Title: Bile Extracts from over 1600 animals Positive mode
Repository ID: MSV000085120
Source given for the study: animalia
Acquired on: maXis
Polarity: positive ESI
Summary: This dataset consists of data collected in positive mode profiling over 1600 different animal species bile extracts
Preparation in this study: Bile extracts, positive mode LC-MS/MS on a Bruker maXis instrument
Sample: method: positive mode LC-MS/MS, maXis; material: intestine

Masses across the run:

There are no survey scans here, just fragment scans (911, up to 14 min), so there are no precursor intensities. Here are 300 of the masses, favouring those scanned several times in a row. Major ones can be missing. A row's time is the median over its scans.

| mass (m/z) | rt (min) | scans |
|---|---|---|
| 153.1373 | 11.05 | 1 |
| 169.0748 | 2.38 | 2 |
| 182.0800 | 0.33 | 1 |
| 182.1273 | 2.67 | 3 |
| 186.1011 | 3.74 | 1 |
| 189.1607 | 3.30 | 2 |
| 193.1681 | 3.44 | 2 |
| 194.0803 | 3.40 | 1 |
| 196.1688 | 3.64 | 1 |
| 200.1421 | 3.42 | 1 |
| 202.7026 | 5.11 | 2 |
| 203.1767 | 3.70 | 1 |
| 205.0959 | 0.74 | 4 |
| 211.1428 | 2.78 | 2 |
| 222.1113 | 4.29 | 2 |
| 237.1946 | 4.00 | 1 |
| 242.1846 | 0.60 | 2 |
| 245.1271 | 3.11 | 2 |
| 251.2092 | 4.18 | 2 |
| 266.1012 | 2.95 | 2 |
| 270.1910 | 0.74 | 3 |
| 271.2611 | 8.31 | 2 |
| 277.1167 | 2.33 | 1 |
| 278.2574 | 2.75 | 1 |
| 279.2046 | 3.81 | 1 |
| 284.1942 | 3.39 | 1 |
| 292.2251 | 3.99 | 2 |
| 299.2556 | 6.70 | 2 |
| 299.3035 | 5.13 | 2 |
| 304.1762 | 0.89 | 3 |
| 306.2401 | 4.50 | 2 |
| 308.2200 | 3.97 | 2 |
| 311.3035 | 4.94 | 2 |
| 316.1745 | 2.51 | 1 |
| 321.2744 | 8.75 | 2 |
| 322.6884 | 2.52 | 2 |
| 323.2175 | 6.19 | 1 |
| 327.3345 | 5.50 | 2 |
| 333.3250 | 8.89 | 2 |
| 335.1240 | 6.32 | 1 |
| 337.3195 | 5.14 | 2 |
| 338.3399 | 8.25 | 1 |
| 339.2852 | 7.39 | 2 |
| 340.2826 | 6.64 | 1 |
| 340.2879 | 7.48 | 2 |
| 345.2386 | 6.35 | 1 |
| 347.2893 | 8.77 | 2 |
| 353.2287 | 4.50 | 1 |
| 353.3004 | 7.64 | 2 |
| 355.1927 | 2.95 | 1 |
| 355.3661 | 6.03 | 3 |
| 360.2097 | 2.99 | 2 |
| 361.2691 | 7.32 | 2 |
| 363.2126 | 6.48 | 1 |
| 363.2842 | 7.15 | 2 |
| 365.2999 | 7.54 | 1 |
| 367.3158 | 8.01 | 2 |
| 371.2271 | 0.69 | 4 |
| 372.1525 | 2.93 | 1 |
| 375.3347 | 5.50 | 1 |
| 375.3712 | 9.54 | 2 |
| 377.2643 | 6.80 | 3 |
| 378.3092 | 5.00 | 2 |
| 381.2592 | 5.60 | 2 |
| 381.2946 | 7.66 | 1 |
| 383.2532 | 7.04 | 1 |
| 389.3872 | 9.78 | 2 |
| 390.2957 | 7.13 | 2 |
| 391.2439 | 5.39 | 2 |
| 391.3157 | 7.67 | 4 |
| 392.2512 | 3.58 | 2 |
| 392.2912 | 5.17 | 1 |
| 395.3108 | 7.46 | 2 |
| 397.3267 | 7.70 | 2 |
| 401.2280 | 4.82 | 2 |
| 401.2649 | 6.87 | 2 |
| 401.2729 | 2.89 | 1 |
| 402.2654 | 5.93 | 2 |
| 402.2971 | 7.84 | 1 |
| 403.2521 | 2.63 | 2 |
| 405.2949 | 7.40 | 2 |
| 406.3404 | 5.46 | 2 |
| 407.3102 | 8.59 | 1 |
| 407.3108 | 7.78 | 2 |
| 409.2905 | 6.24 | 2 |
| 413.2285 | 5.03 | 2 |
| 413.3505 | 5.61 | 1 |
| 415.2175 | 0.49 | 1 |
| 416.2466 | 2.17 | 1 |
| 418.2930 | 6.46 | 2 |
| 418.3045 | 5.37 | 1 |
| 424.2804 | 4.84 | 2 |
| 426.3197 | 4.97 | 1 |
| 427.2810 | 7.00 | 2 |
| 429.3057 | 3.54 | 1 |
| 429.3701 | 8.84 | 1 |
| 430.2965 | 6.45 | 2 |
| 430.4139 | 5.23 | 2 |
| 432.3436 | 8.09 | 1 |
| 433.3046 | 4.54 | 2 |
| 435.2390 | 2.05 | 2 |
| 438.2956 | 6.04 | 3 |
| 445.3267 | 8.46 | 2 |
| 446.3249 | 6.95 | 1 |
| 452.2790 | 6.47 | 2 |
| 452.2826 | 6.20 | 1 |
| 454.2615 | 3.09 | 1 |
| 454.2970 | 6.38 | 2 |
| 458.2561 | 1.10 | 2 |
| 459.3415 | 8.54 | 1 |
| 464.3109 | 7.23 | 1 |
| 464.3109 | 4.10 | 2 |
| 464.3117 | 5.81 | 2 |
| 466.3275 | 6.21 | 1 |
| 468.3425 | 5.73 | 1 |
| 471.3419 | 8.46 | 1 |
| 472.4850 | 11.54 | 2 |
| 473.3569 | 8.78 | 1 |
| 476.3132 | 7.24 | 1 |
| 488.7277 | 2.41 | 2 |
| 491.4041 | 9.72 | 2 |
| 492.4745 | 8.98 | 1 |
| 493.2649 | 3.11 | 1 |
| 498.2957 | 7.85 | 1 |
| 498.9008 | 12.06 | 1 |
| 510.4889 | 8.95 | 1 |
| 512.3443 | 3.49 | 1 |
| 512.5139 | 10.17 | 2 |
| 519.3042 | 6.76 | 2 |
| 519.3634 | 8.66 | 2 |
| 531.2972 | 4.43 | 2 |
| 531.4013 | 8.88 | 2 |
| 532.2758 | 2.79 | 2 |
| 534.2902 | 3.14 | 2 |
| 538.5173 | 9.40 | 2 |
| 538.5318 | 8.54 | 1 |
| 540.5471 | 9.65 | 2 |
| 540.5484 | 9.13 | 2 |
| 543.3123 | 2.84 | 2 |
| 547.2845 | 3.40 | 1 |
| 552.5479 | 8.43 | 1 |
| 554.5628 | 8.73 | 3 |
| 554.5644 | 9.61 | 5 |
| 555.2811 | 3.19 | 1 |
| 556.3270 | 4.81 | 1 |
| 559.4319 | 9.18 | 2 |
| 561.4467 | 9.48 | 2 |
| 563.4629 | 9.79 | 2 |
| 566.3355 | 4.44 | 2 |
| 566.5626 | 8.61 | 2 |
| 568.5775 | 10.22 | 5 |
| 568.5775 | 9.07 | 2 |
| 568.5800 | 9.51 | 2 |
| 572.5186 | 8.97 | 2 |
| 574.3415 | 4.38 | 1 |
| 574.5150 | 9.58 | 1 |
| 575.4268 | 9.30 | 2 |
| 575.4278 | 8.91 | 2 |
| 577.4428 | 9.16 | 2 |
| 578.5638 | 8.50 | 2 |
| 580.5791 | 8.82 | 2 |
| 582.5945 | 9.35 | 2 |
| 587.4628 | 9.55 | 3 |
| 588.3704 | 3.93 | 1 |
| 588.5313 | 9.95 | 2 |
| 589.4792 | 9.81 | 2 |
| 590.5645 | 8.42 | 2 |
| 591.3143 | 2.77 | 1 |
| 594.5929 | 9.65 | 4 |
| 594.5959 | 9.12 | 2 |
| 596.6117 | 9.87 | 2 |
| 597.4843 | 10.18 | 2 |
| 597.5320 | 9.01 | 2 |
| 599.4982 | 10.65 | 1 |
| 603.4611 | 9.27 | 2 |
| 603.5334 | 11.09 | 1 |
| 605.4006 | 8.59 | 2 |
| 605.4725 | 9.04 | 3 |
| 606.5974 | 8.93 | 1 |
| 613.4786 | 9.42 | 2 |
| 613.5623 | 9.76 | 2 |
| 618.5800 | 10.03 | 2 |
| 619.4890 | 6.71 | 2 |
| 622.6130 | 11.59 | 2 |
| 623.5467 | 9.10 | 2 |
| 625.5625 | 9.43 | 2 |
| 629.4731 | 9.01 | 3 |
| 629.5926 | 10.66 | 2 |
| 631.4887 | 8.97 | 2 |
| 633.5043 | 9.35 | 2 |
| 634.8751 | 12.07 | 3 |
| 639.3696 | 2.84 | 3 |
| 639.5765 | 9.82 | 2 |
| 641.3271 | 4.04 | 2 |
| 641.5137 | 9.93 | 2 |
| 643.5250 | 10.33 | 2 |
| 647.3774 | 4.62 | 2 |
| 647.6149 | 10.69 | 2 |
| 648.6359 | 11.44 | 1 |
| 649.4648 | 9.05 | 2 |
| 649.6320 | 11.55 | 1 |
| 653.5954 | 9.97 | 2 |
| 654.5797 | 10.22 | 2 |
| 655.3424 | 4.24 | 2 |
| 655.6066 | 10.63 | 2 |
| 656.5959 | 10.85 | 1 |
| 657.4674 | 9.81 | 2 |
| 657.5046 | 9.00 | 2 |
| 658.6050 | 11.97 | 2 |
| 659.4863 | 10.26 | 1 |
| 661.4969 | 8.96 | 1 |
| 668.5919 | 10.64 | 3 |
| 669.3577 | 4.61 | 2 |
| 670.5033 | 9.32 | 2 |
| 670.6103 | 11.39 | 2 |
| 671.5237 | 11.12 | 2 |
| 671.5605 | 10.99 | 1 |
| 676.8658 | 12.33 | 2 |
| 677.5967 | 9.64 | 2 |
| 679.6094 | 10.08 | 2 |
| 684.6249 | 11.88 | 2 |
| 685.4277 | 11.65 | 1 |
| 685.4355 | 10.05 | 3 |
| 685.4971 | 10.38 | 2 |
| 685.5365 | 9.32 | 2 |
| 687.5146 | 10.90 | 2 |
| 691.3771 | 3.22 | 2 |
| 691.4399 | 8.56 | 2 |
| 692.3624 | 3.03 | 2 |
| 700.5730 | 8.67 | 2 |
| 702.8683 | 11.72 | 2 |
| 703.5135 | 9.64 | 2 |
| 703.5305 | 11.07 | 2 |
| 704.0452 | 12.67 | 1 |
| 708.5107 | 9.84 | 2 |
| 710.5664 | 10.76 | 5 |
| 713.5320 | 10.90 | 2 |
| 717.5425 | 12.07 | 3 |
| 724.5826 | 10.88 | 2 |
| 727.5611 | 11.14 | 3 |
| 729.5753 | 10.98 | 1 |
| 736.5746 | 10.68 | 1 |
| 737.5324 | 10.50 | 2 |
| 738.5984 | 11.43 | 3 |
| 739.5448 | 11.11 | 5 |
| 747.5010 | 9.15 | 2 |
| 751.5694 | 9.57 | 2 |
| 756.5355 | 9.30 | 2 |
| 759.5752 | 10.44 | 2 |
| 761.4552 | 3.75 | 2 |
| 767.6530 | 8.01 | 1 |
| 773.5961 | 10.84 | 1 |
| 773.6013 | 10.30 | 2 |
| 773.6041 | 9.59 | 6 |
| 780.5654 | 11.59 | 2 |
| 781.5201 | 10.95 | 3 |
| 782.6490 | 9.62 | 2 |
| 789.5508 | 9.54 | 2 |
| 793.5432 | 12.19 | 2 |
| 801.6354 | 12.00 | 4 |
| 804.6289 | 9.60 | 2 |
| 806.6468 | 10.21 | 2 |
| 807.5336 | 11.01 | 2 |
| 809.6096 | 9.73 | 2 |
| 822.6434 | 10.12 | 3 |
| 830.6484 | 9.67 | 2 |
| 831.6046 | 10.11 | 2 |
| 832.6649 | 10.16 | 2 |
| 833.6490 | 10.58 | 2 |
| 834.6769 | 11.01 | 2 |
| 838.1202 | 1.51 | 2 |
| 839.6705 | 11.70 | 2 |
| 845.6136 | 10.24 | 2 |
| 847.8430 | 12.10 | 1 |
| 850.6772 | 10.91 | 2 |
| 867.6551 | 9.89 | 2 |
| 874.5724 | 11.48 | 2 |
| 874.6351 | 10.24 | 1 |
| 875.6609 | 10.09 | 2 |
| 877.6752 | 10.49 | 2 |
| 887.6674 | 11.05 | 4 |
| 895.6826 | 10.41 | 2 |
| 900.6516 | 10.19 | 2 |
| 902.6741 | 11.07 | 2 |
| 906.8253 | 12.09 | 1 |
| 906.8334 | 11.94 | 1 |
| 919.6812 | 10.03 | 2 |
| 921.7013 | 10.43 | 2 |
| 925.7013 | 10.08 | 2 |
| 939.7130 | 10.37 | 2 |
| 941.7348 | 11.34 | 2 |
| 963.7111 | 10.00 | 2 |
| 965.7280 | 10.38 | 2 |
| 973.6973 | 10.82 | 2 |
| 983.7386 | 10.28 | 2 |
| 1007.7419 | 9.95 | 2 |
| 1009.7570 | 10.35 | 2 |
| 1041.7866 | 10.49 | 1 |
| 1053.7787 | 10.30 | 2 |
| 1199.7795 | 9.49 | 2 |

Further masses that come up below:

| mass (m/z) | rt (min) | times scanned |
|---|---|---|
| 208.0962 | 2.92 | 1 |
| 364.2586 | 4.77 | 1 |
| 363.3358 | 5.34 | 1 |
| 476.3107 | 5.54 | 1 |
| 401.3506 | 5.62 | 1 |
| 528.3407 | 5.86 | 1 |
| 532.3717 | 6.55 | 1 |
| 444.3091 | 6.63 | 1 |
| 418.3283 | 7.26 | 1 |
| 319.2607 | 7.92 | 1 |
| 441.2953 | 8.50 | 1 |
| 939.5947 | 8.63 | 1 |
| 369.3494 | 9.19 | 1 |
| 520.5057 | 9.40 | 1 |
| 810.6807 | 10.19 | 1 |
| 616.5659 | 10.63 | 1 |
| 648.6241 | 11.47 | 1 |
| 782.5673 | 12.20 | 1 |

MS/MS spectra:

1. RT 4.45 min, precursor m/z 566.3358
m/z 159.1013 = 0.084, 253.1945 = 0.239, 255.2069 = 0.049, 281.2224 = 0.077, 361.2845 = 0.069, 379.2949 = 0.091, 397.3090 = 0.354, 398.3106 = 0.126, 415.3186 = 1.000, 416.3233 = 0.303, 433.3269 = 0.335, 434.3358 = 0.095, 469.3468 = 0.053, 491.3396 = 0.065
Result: [M+NH4]+ of C27H48O9S; a weak lead is 5beta-scymnol sulfate, CC(CCC(O)C(CO)COS(=O)(=O)O)C1CCC2C3C(O)CC4CC(O)CCC4(C)C3CC(O)C12C or something close to it. Likely class: Steroids and steroid derivatives.
Peak formulas, by exact mass: 491.3396 = C26H51O6S+ (loss of CHNO3) | 469.3468 = C27H49O6+ (loss of H3NO3S) | 415.3186 = C24H47O3S+ (loss of C3H5NO6) | 397.3090 = C24H45O2S+ (loss of C3H7NO7) | 281.2224 = C21H29+ | 255.2069 = C19H27+ | 253.1945 = C19H25+ | 159.1013 = C8H15O3+
Chance of each structure for C27H48O9S [M+NH4]+: 5beta-scymnol sulfate, CC(CCC(O)C(CO)COS(=O)(=O)O)C1CCC2C3C(O)CC4CC(O)CCC4(C)C3CC(O)C12C, p=0.18 | none of these, p=0.82

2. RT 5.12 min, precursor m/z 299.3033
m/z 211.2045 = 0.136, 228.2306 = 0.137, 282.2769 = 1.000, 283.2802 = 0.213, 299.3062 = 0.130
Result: [M+H]+ of C18H38N2O; a weak lead is N-(2-aminoethyl)hexadecanamide, CCCCCCCCCCCCCCCC(=O)NCCN or something close to it.
Peak formulas, by exact mass: 299.3062 = C18H39N2O+ (precursor) | 282.2769 = C18H36NO+ (loss of NH3) | 228.2306 = C14H30NO+ (loss of C4H9N) | 211.2045 = C14H27O+ (loss of C4H12N2)

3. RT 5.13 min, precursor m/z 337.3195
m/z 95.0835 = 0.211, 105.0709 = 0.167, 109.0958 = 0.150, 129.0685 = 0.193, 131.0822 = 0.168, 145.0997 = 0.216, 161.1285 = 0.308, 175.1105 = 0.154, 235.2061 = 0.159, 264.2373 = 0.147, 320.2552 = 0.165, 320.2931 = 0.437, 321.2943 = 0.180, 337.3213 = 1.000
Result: Probably FA 17:2 amide of putrescine, C21H40N2O, as [M+H]+.

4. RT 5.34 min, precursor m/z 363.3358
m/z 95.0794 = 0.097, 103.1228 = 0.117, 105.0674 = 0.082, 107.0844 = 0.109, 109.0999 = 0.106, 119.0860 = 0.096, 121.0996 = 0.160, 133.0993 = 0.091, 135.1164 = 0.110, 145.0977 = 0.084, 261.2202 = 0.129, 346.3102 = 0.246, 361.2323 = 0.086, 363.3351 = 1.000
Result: A weak lead: FA 20:3 amide of 1,3-diaminopropane, C23H42N2O, [M+H]+.

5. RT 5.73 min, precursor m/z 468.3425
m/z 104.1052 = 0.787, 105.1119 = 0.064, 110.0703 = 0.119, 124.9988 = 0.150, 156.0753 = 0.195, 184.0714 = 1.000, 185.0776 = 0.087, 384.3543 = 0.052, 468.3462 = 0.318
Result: A weak lead: LPC O-15:0, C23H50NO6P, [M+H]+.
Peak formulas, by exact mass: 468.3462 = C23H51NO6P+ (precursor) | 184.0714 = C5H15NO4P+ | 124.9988 = C2H6O4P+ | 104.1052 = C5H14NO+

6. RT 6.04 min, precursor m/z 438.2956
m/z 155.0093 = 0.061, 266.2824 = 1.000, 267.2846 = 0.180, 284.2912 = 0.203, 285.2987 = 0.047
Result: Lipid LPE O-16:1 (C21H44NO6P, [M+H]+), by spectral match. Belongs to ether lysophosphatidylethanolamine.
Peak formulas, by exact mass: 266.2824 = C18H36N+ (loss of C3H9O6P) | 155.0093 = C3H8O5P+

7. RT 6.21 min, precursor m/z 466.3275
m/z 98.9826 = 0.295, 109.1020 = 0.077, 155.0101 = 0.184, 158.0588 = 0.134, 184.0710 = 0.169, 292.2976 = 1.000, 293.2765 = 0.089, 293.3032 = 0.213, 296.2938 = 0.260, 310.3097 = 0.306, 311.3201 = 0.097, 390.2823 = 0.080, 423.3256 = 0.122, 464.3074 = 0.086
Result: Probably LPE O-18:1, C23H48NO6P, as [M+H]+.
Peak formulas, by exact mass: 310.3097 = C20H40NO+ (loss of C3H9O5P) | 296.2938 = C19H38NO+ (loss of C4H11O5P) | 292.2976 = C20H38N+ | 184.0710 = C5H15NO4P+ | 158.0588 = C10H8NO+ | 155.0101 = C3H8O5P+ | 98.9826 = H4O4P+

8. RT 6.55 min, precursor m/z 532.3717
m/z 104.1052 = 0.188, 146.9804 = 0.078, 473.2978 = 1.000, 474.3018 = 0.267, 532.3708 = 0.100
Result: Lipid LPC O-18:0 (C26H56NO6P, [M+Na]+), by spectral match. Compound class: ether lysophosphatidylcholine.
Peak formulas, by exact mass: 532.3708 = C26H56NNaO6P+ (precursor) | 473.2978 = C23H47NaO6P+ (loss of C3H9N) | 146.9804 = C2H5NaO4P+ | 104.1052 = C5H14NO+

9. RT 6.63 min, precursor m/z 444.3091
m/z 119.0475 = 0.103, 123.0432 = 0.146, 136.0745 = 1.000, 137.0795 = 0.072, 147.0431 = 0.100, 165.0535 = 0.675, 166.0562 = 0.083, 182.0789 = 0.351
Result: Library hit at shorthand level: FA 18:2 amide of tyrosine | C27H41NO4 | [M+H]+. (N-acyl amide).
Peak formulas, by exact mass: 182.0789 = C9H12NO3+ | 165.0535 = C9H9O3+ | 147.0431 = C9H7O2+ | 136.0745 = C8H10NO+ | 123.0432 = C7H7O2+ | 119.0475 = C8H7O+

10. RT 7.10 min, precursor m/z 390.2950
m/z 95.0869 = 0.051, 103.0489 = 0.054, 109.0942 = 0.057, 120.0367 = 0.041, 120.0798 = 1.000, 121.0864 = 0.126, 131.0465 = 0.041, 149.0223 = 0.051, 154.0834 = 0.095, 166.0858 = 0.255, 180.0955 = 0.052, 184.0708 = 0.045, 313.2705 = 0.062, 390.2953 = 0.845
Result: Likely Phe-C15:0, CCCCCCCCCCCCCCC(=O)NC(Cc1ccccc1)C(=O)O or a close isomer (C24H39NO3, [M+H]+). Likely class: Carboxylic acids and derivatives.
Peak formulas, by exact mass: 390.2953 = C24H40NO3+ (precursor) | 313.2705 = C19H37O3+ (loss of C5H3N) | 166.0858 = C9H12NO2+ | 149.0223 = C8H5O3+ | 121.0864 = C5H13O3+ | 120.0798 = C8H10N+
Chance of each structure for C24H39NO3 [M+H]+: Phe-C15:0, CCCCCCCCCCCCCCC(=O)NC(Cc1ccccc1)C(=O)O, p=0.28 | methyl 3-phenyl-2-(tetradecanoylamino)propanoate, CCCCCCCCCCCCCC(=O)NC(Cc1ccccc1)C(=O)OC, p=0.03 | none of these, p=0.69

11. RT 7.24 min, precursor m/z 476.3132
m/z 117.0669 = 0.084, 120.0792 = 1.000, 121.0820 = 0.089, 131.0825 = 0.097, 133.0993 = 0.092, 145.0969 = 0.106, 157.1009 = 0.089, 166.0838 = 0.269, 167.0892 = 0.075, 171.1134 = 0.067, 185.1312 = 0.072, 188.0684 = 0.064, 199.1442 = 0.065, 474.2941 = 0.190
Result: Lipid FA 22:6 amide of phenylalanine (C31H41NO3, [M+H]+), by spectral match. Class: N-acyl amide.
Peak formulas, by exact mass: 185.1312 = C14H17+ | 166.0838 = C9H12NO2+ | 157.1009 = C12H13+ | 133.0993 = C10H13+ | 120.0792 = C8H10N+

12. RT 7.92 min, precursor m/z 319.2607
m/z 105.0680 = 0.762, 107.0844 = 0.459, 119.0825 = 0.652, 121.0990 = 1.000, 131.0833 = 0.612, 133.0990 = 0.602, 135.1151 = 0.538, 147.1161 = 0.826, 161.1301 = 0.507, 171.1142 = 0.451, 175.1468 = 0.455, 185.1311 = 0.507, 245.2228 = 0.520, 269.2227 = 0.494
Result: Level 3: C21H34O2 | [M+H]+ | FA 20:4 methyl ester or isomer. Double-bond position and branching are not determined. Class: fatty acid ester.
Peak formulas, by exact mass: 269.2227 = C20H29+ | 245.2228 = C18H29+ (loss of C3H6O2) | 175.1468 = C13H19+ (loss of C8H16O2) | 171.1142 = C13H15+ | 161.1301 = C12H17+ (loss of C9H18O2) | 147.1161 = C11H15+ (loss of C10H20O2) | 135.1151 = C10H15+ (loss of C11H20O2) | 133.0990 = C10H13+ (loss of C11H22O2) | 131.0833 = C10H11+ (loss of C11H24O2) | 121.0990 = C9H13+ (loss of C12H22O2) | 107.0844 = C8H11+ | 105.0680 = C8H9+

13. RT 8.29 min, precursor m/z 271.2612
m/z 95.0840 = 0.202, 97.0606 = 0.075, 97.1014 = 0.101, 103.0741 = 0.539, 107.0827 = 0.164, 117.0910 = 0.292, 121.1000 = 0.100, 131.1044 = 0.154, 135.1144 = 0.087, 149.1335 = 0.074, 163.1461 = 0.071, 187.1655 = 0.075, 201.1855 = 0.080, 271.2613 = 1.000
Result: Likely Methyl hexadecanoate, CCCCCCCCCCCCCCCC(=O)OC or a close isomer (C17H34O2, [M+H]+). Likely class: Fatty Acyls.
Peak formulas, by exact mass: 271.2613 = C17H35O2+ (precursor) | 131.1044 = C7H15O2+ (loss of C10H20) | 121.1000 = C9H13+ | 117.0910 = C6H13O2+ (loss of C11H22) | 103.0741 = C5H11O2+ (loss of C12H24) | 97.1014 = C7H13+ (loss of C10H22O2) | 95.0840 = C7H11+
Chance of each structure for C17H34O2 [M+H]+: Methyl hexadecanoate, CCCCCCCCCCCCCCCC(=O)OC, p=0.38 | none of these, p=0.62

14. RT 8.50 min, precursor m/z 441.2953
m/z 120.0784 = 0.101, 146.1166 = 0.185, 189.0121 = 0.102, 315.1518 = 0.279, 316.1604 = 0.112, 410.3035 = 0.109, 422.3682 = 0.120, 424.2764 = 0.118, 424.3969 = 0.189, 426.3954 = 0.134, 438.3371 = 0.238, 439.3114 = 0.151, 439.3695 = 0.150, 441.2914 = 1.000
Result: [M+Na]+ of C26H42O4; a weak lead is Diisononyl phthalate, CC(C)CCCCCCOC(=O)c1ccccc1C(=O)OCCCCCCC(C)C or something close to it.

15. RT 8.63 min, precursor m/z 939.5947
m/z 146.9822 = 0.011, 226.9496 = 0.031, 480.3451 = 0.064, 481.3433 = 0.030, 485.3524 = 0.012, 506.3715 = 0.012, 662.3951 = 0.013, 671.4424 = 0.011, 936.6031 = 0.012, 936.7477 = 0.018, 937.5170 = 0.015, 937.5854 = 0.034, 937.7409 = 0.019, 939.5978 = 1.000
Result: A weak lead: PI 42:6, C51H87O13P, [M+H]+. This scan alone may not settle the call.
Peak formulas, by exact mass: 939.5978 = C51H88O13P+ (precursor) | 146.9822 = C4H4O4P+

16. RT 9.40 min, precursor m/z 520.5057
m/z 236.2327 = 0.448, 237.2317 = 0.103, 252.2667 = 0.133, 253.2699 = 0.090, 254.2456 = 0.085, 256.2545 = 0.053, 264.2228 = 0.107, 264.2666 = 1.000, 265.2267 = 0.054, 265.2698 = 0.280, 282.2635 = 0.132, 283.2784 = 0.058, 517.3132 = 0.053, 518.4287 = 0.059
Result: Fragments are those of a ceramide. Mass fits Cer 18:1;O2/16:0, C34H67NO3, as [M+H-H2O]+.
Peak formulas, by exact mass: 264.2666 = C18H34N+ | 254.2456 = C16H32NO+ | 252.2667 = C17H34N+

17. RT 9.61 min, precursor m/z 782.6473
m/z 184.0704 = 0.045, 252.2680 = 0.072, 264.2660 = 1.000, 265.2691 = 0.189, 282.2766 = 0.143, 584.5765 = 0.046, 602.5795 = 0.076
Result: hexosylceramide; HexCer 18:1;O2/22:1; C46H87NO8; [M+H]+.
Peak formulas, by exact mass: 602.5795 = C40H76NO2+ (loss of C6H12O6) | 584.5765 = C40H74NO+ (loss of C6H14O7) | 282.2766 = C18H36NO+ | 264.2660 = C18H34N+ | 252.2680 = C17H34N+

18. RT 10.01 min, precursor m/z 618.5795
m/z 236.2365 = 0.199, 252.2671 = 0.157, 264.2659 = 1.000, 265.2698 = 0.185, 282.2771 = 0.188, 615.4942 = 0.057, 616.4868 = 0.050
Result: The fragments point to ceramide: Cer 18:1;O2/22:2, C40H75NO3, [M+H]+.
Peak formulas, by exact mass: 282.2771 = C18H36NO+ | 264.2659 = C18H34N+ | 252.2671 = C17H34N+ | 236.2365 = C16H30N+

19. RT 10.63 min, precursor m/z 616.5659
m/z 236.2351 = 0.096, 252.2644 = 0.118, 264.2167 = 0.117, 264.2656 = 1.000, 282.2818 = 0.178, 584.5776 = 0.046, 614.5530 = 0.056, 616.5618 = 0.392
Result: Probably Cer 40:4;O2, C40H73NO3, as [M+H]+.
Peak formulas, by exact mass: 616.5618 = C40H74NO3+ (precursor) | 264.2656 = C18H34N+ | 236.2351 = C16H30N+

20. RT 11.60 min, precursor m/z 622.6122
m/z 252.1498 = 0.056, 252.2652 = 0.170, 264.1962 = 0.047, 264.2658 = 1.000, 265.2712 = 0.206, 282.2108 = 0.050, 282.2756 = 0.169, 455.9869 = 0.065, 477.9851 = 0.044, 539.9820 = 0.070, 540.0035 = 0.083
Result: Cer 18:1;O2/22:0, C40H79NO3, [M+H]+; ceramide by its class-specific fragments.
Peak formulas, by exact mass: 282.2756 = C18H36NO+ | 264.2658 = C18H34N+ | 252.2652 = C17H34N+

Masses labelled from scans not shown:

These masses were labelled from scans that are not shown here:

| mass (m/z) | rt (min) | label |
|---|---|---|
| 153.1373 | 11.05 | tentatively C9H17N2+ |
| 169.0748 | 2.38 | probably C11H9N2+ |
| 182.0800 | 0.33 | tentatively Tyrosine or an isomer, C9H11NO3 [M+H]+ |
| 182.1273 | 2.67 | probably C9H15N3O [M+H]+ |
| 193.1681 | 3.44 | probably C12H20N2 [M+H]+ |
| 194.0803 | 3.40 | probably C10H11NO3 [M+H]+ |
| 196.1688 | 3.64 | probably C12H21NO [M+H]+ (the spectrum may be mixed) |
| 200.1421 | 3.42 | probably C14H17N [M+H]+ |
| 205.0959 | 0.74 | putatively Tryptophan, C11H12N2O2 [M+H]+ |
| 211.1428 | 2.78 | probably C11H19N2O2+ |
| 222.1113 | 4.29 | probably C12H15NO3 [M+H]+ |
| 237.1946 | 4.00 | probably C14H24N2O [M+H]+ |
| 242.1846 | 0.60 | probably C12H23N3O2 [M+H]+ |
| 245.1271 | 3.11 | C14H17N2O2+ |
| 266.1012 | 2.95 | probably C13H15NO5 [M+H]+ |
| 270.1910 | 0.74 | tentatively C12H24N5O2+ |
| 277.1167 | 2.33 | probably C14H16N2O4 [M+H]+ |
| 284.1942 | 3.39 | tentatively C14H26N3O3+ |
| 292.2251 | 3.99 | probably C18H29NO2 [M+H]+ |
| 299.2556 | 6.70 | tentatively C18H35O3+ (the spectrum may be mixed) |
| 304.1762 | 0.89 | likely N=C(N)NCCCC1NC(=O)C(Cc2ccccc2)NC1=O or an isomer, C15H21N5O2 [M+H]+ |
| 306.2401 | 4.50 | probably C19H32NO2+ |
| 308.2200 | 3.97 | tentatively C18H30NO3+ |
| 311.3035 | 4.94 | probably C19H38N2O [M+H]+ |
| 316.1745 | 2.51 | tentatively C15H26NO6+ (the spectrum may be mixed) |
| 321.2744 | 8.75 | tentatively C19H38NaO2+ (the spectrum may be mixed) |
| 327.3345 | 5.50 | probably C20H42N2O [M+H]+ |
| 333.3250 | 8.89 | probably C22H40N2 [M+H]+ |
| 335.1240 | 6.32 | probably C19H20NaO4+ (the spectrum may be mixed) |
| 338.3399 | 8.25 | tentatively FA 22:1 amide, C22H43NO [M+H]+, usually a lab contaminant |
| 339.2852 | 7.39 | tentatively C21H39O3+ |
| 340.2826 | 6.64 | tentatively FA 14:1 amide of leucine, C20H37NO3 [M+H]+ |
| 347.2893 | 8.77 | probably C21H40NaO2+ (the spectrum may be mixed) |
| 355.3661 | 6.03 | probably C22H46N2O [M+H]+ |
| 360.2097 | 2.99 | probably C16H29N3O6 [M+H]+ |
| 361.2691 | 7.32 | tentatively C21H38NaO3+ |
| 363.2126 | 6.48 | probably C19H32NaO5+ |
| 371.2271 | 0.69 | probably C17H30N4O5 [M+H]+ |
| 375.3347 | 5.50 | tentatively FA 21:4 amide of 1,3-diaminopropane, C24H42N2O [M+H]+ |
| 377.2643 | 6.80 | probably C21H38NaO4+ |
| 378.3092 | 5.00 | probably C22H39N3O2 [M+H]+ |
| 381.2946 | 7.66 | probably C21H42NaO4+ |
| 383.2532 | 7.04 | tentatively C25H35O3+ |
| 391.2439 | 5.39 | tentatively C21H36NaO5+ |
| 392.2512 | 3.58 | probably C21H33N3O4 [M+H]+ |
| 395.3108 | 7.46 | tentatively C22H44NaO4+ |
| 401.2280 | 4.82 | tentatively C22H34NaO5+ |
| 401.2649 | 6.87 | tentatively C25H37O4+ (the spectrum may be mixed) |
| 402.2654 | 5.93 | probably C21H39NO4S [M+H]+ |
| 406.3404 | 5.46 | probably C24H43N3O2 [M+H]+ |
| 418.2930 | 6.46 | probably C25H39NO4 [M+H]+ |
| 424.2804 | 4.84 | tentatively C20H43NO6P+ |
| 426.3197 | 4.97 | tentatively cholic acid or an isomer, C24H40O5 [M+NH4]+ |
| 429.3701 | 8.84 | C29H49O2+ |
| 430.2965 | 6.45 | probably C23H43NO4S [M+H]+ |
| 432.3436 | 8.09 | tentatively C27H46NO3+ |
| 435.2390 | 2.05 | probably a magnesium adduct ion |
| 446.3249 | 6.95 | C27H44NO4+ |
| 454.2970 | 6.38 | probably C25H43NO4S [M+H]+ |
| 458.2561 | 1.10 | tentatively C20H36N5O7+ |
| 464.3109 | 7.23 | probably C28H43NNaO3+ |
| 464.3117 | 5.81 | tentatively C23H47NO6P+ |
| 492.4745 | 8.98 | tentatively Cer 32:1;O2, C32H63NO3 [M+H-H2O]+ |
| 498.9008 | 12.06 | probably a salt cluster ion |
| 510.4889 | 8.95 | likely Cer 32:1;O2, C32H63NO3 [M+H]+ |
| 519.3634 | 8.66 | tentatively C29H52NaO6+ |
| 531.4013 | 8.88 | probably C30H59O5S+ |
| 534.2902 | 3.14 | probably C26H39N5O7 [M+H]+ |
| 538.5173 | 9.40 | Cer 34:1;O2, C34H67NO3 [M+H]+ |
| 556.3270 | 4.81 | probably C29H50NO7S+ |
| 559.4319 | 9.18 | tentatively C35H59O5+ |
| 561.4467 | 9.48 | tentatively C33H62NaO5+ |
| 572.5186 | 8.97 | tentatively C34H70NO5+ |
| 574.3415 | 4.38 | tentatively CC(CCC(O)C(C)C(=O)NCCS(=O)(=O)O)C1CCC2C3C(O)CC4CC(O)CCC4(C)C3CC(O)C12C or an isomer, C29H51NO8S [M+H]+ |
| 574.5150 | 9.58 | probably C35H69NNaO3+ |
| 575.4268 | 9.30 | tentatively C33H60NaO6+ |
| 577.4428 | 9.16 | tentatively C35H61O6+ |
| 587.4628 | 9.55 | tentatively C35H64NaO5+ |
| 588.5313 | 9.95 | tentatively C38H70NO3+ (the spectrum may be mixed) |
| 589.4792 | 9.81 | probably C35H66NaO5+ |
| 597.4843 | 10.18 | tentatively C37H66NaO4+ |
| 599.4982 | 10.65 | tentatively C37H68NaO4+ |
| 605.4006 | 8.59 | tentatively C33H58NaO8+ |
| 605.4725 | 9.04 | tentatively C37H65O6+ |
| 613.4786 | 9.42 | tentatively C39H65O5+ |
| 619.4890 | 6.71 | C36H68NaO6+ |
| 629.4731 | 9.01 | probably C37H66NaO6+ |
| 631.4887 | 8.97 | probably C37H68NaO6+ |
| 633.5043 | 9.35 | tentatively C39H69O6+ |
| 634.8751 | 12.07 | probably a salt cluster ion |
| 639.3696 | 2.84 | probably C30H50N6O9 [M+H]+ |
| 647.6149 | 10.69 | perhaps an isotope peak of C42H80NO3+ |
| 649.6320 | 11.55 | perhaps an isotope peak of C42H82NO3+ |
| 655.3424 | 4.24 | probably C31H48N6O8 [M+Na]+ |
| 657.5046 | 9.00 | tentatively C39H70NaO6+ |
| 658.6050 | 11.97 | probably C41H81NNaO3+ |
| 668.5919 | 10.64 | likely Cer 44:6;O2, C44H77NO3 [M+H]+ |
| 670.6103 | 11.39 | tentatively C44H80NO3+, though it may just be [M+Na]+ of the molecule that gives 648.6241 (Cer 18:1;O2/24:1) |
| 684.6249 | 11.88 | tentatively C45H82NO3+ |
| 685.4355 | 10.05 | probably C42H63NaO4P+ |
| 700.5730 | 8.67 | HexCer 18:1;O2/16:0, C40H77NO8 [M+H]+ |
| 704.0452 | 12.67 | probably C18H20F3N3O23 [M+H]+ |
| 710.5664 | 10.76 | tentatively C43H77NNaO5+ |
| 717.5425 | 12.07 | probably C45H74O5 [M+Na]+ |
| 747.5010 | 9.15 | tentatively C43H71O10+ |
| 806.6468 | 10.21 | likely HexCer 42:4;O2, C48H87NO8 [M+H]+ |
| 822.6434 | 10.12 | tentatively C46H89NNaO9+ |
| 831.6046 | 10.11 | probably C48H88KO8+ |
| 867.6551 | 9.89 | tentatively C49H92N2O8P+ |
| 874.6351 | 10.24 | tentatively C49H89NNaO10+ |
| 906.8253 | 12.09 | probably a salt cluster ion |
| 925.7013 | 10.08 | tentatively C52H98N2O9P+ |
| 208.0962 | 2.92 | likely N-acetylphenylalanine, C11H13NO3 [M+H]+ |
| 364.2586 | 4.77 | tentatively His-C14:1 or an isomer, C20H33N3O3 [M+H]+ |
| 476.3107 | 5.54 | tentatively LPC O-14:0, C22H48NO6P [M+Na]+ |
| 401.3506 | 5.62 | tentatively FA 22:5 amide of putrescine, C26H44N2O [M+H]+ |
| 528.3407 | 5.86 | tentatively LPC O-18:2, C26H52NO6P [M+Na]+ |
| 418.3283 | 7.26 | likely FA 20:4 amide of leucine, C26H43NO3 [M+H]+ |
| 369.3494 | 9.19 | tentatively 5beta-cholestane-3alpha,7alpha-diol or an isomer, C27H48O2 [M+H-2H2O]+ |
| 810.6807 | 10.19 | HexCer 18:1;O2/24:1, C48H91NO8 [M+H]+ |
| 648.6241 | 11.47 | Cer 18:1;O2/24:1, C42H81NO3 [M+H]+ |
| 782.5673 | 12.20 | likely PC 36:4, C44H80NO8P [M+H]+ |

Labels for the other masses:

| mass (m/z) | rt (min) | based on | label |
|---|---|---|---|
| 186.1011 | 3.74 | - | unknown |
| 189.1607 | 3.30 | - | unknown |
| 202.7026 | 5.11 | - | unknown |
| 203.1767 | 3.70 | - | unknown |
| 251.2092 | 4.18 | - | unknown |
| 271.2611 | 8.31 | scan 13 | likely Methyl hexadecanoate or an isomer, C17H34O2 [M+H]+ |
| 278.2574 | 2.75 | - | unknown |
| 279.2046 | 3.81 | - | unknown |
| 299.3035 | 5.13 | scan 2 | tentatively N-(2-aminoethyl)hexadecanamide or an isomer, C18H38N2O [M+H]+, usually a lab contaminant |
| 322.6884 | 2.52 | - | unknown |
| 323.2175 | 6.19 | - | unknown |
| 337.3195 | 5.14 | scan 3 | likely FA 17:2 amide of putrescine, C21H40N2O [M+H]+ |
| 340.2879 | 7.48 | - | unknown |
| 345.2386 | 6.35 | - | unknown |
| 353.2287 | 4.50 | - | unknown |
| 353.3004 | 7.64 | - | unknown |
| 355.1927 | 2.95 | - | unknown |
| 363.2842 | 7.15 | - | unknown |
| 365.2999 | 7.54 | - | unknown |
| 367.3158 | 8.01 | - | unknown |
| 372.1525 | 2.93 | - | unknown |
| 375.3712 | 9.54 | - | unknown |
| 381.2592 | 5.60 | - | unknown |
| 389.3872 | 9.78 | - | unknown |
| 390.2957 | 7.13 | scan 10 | likely Phe-C15:0 or an isomer, C24H39NO3 [M+H]+ |
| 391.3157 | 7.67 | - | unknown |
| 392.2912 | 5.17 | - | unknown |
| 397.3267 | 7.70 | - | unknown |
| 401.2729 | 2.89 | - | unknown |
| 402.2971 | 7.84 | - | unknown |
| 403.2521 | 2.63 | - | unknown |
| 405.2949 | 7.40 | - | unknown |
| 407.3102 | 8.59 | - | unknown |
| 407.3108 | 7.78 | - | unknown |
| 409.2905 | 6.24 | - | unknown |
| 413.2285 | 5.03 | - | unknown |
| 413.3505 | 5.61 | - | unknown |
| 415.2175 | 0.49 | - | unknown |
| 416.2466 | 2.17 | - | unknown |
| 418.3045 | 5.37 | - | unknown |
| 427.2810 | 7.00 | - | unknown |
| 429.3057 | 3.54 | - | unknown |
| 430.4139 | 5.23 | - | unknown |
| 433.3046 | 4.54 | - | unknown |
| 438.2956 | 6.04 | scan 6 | putatively LPE O-16:1, C21H44NO6P [M+H]+ |
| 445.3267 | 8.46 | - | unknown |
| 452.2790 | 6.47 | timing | probably [M+Na]+ of the molecule that gives 430.2965 (C23H43NO4S) |
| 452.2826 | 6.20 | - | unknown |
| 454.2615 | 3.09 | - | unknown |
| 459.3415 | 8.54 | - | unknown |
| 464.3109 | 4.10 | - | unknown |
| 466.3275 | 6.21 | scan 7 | likely LPE O-18:1, C23H48NO6P [M+H]+ |
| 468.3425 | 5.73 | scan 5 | tentatively LPC O-15:0, C23H50NO6P [M+H]+ |
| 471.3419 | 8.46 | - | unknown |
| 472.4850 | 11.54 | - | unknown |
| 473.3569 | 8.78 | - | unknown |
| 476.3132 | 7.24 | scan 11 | putatively FA 22:6 amide of phenylalanine, C31H41NO3 [M+H]+ |
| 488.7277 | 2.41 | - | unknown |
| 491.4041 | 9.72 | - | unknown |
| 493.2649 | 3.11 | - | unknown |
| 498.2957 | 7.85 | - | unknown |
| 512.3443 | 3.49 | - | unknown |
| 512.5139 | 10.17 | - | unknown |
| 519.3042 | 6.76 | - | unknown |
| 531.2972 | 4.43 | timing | probably [M+H-H2O]+ of the molecule that gives 566.3355 (tentatively 5beta-scymnol sulfate or an isomer) |
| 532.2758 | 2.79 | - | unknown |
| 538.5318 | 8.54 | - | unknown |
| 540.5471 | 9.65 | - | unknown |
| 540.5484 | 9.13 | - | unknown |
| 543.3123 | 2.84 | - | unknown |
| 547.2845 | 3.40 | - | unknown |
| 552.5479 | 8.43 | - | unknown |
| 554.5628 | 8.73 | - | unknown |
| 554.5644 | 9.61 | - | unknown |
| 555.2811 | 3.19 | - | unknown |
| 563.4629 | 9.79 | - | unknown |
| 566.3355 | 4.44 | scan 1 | tentatively 5beta-scymnol sulfate or an isomer, C27H48O9S [M+NH4]+ |
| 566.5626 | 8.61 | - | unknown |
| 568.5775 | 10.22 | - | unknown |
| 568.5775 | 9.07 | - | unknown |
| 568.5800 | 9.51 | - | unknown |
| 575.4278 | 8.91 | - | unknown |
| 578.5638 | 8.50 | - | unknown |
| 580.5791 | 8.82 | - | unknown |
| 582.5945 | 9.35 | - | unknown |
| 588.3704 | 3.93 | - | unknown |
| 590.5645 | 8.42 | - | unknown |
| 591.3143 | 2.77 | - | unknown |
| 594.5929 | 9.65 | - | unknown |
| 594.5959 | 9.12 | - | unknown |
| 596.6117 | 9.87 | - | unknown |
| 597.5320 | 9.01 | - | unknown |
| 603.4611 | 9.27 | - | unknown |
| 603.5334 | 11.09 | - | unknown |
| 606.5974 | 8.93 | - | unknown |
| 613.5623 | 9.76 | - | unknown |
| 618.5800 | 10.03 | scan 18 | Cer 18:1;O2/22:2, C40H75NO3 [M+H]+ |
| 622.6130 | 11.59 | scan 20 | Cer 18:1;O2/22:0, C40H79NO3 [M+H]+ |
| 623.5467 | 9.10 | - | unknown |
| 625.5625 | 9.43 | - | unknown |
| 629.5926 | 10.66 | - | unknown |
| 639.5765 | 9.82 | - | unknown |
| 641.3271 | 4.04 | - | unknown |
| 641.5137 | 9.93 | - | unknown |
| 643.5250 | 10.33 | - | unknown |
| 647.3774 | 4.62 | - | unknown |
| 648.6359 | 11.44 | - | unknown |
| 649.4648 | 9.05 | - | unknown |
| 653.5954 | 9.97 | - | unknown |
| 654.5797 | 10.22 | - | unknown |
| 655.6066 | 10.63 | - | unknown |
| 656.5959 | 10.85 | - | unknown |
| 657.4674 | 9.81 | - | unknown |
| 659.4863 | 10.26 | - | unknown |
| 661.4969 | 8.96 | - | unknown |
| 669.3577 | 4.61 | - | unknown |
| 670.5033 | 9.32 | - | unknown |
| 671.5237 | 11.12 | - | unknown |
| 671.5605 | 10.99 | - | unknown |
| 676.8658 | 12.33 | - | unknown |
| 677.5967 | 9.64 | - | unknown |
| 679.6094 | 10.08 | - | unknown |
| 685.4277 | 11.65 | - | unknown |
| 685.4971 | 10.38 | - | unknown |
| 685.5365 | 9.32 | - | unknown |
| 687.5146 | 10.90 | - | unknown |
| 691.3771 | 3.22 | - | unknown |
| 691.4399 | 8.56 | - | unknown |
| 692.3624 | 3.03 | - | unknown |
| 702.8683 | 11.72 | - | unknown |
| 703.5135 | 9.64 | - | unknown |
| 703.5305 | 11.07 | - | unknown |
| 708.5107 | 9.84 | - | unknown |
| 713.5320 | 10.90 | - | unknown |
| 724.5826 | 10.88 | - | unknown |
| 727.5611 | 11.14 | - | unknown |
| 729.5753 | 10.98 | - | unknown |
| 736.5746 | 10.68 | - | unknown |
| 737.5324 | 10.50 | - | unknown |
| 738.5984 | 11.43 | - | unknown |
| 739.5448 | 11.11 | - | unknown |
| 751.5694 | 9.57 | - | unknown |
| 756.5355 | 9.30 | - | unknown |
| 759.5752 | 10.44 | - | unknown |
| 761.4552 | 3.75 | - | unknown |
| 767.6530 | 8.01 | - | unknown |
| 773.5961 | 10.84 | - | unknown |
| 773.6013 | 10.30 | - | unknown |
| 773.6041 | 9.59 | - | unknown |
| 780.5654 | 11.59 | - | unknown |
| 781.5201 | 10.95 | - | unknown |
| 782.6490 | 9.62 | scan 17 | HexCer 18:1;O2/22:1, C46H87NO8 [M+H]+ |
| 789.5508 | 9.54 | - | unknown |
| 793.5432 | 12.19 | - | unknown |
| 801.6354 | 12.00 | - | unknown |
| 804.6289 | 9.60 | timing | probably [M+Na]+ of the molecule that gives 782.6490 (HexCer 18:1;O2/22:1) |
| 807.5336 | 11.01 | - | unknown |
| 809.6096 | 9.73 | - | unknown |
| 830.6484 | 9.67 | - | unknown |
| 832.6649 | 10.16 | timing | probably [M+Na]+ of the molecule that gives 810.6807 (HexCer 18:1;O2/24:1) |
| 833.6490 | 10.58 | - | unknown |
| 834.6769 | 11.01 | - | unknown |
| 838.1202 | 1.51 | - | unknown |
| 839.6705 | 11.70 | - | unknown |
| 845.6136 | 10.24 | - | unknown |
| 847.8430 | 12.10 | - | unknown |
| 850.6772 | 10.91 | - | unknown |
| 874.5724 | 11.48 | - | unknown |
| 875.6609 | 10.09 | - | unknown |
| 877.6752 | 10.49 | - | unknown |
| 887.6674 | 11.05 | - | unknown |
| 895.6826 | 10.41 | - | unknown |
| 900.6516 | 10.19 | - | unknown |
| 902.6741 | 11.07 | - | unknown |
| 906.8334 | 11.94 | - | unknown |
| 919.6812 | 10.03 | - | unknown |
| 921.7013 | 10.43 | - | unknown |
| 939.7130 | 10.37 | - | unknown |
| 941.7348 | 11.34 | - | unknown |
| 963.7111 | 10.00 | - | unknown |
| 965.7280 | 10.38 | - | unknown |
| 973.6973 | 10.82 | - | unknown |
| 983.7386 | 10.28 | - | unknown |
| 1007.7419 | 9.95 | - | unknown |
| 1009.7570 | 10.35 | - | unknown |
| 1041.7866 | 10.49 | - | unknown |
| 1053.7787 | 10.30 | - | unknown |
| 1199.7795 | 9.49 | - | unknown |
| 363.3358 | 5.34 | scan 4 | tentatively FA 20:3 amide of 1,3-diaminopropane, C23H42N2O [M+H]+ |
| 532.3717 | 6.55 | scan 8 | putatively LPC O-18:0, C26H56NO6P [M+Na]+ |
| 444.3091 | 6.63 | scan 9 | putatively FA 18:2 amide of tyrosine, C27H41NO4 [M+H]+ |
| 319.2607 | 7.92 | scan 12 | tentatively FA 20:4 methyl ester or an isomer, C21H34O2 [M+H]+ |
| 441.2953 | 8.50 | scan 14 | tentatively Diisononyl phthalate or an isomer, C26H42O4 [M+Na]+, usually a lab contaminant |
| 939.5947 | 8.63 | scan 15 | tentatively PI 42:6, C51H87O13P [M+H]+ |
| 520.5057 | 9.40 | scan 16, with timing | probably [M+H-H2O]+ of the molecule that gives 538.5173 (Cer 34:1;O2) |
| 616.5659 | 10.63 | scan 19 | likely Cer 40:4;O2, C40H73NO3 [M+H]+ |

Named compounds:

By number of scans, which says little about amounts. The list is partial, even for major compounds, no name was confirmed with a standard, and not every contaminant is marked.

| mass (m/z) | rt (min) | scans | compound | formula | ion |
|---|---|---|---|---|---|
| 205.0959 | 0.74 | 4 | putatively Tryptophan | C11H12N2O2 | [M+H]+ |
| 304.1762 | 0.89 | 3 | likely N=C(N)NCCCC1NC(=O)C(Cc2ccccc2)NC1=O or an isomer | C15H21N5O2 | [M+H]+ |
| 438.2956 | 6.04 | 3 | putatively LPE O-16:1 | C21H44NO6P | [M+H]+ |
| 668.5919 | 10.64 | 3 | likely Cer 44:6;O2 | C44H77NO3 | [M+H]+ |
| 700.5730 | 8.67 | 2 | HexCer 18:1;O2/16:0 | C40H77NO8 | [M+H]+ |
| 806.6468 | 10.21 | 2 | likely HexCer 42:4;O2 | C48H87NO8 | [M+H]+ |
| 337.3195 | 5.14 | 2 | likely FA 17:2 amide of putrescine | C21H40N2O | [M+H]+ |
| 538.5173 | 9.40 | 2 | Cer 34:1;O2 | C34H67NO3 | [M+H]+ |
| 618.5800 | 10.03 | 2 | Cer 18:1;O2/22:2 | C40H75NO3 | [M+H]+ |
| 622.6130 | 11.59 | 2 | Cer 18:1;O2/22:0 | C40H79NO3 | [M+H]+ |
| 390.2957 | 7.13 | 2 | likely Phe-C15:0 or an isomer | C24H39NO3 | [M+H]+ |
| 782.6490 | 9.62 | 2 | HexCer 18:1;O2/22:1 | C46H87NO8 | [M+H]+ |
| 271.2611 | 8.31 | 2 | likely Methyl hexadecanoate or an isomer | C17H34O2 | [M+H]+ |
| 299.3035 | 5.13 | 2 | tentatively N-(2-aminoethyl)hexadecanamide or an isomer, usually a lab contaminant | C18H38N2O | [M+H]+ |
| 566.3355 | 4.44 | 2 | tentatively 5beta-scymnol sulfate or an isomer | C27H48O9S | [M+NH4]+ |
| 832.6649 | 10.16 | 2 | HexCer 18:1;O2/24:1 | C48H91NO8 | probably [M+Na]+ |
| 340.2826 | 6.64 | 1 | tentatively FA 14:1 amide of leucine | C20H37NO3 | [M+H]+ |
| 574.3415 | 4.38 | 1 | tentatively CC(CCC(O)C(C)C(=O)NCCS(=O)(=O)O)C1CCC2C3C(O)CC4CC(O)CCC4(C)C3CC(O)C12C or an isomer | C29H51NO8S | [M+H]+ |
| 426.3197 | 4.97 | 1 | tentatively cholic acid or an isomer | C24H40O5 | [M+NH4]+ |
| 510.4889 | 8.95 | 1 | likely Cer 32:1;O2 | C32H63NO3 | [M+H]+ |
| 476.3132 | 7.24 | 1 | putatively FA 22:6 amide of phenylalanine | C31H41NO3 | [M+H]+ |
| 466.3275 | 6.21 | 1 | likely LPE O-18:1 | C23H48NO6P | [M+H]+ |
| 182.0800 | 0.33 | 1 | tentatively Tyrosine or an isomer | C9H11NO3 | [M+H]+ |
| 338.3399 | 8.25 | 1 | tentatively FA 22:1 amide, usually a lab contaminant | C22H43NO | [M+H]+ |
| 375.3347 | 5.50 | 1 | tentatively FA 21:4 amide of 1,3-diaminopropane | C24H42N2O | [M+H]+ |
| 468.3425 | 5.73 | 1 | tentatively LPC O-15:0 | C23H50NO6P | [M+H]+ |
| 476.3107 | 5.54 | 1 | tentatively LPC O-14:0 | C22H48NO6P | [M+Na]+ |
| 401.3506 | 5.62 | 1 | tentatively FA 22:5 amide of putrescine | C26H44N2O | [M+H]+ |
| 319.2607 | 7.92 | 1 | tentatively FA 20:4 methyl ester or an isomer | C21H34O2 | [M+H]+ |
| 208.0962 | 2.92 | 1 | likely N-acetylphenylalanine | C11H13NO3 | [M+H]+ |
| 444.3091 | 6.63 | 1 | putatively FA 18:2 amide of tyrosine | C27H41NO4 | [M+H]+ |
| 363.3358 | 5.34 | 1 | tentatively FA 20:3 amide of 1,3-diaminopropane | C23H42N2O | [M+H]+ |
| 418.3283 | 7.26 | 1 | likely FA 20:4 amide of leucine | C26H43NO3 | [M+H]+ |
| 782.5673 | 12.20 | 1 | likely PC 36:4 | C44H80NO8P | [M+H]+ |
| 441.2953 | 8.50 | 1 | tentatively Diisononyl phthalate or an isomer, usually a lab contaminant | C26H42O4 | [M+Na]+ |
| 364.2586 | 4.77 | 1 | tentatively His-C14:1 or an isomer | C20H33N3O3 | [M+H]+ |
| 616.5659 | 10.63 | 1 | likely Cer 40:4;O2 | C40H73NO3 | [M+H]+ |
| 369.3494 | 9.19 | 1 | tentatively 5beta-cholestane-3alpha,7alpha-diol or an isomer | C27H48O2 | [M+H-2H2O]+ |
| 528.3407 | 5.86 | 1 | tentatively LPC O-18:2 | C26H52NO6P | [M+Na]+ |
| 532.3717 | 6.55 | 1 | putatively LPC O-18:0 | C26H56NO6P | [M+Na]+ |
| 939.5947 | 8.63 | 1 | tentatively PI 42:6 | C51H87O13P | [M+H]+ |
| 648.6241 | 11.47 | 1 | Cer 18:1;O2/24:1 | C42H81NO3 | [M+H]+ |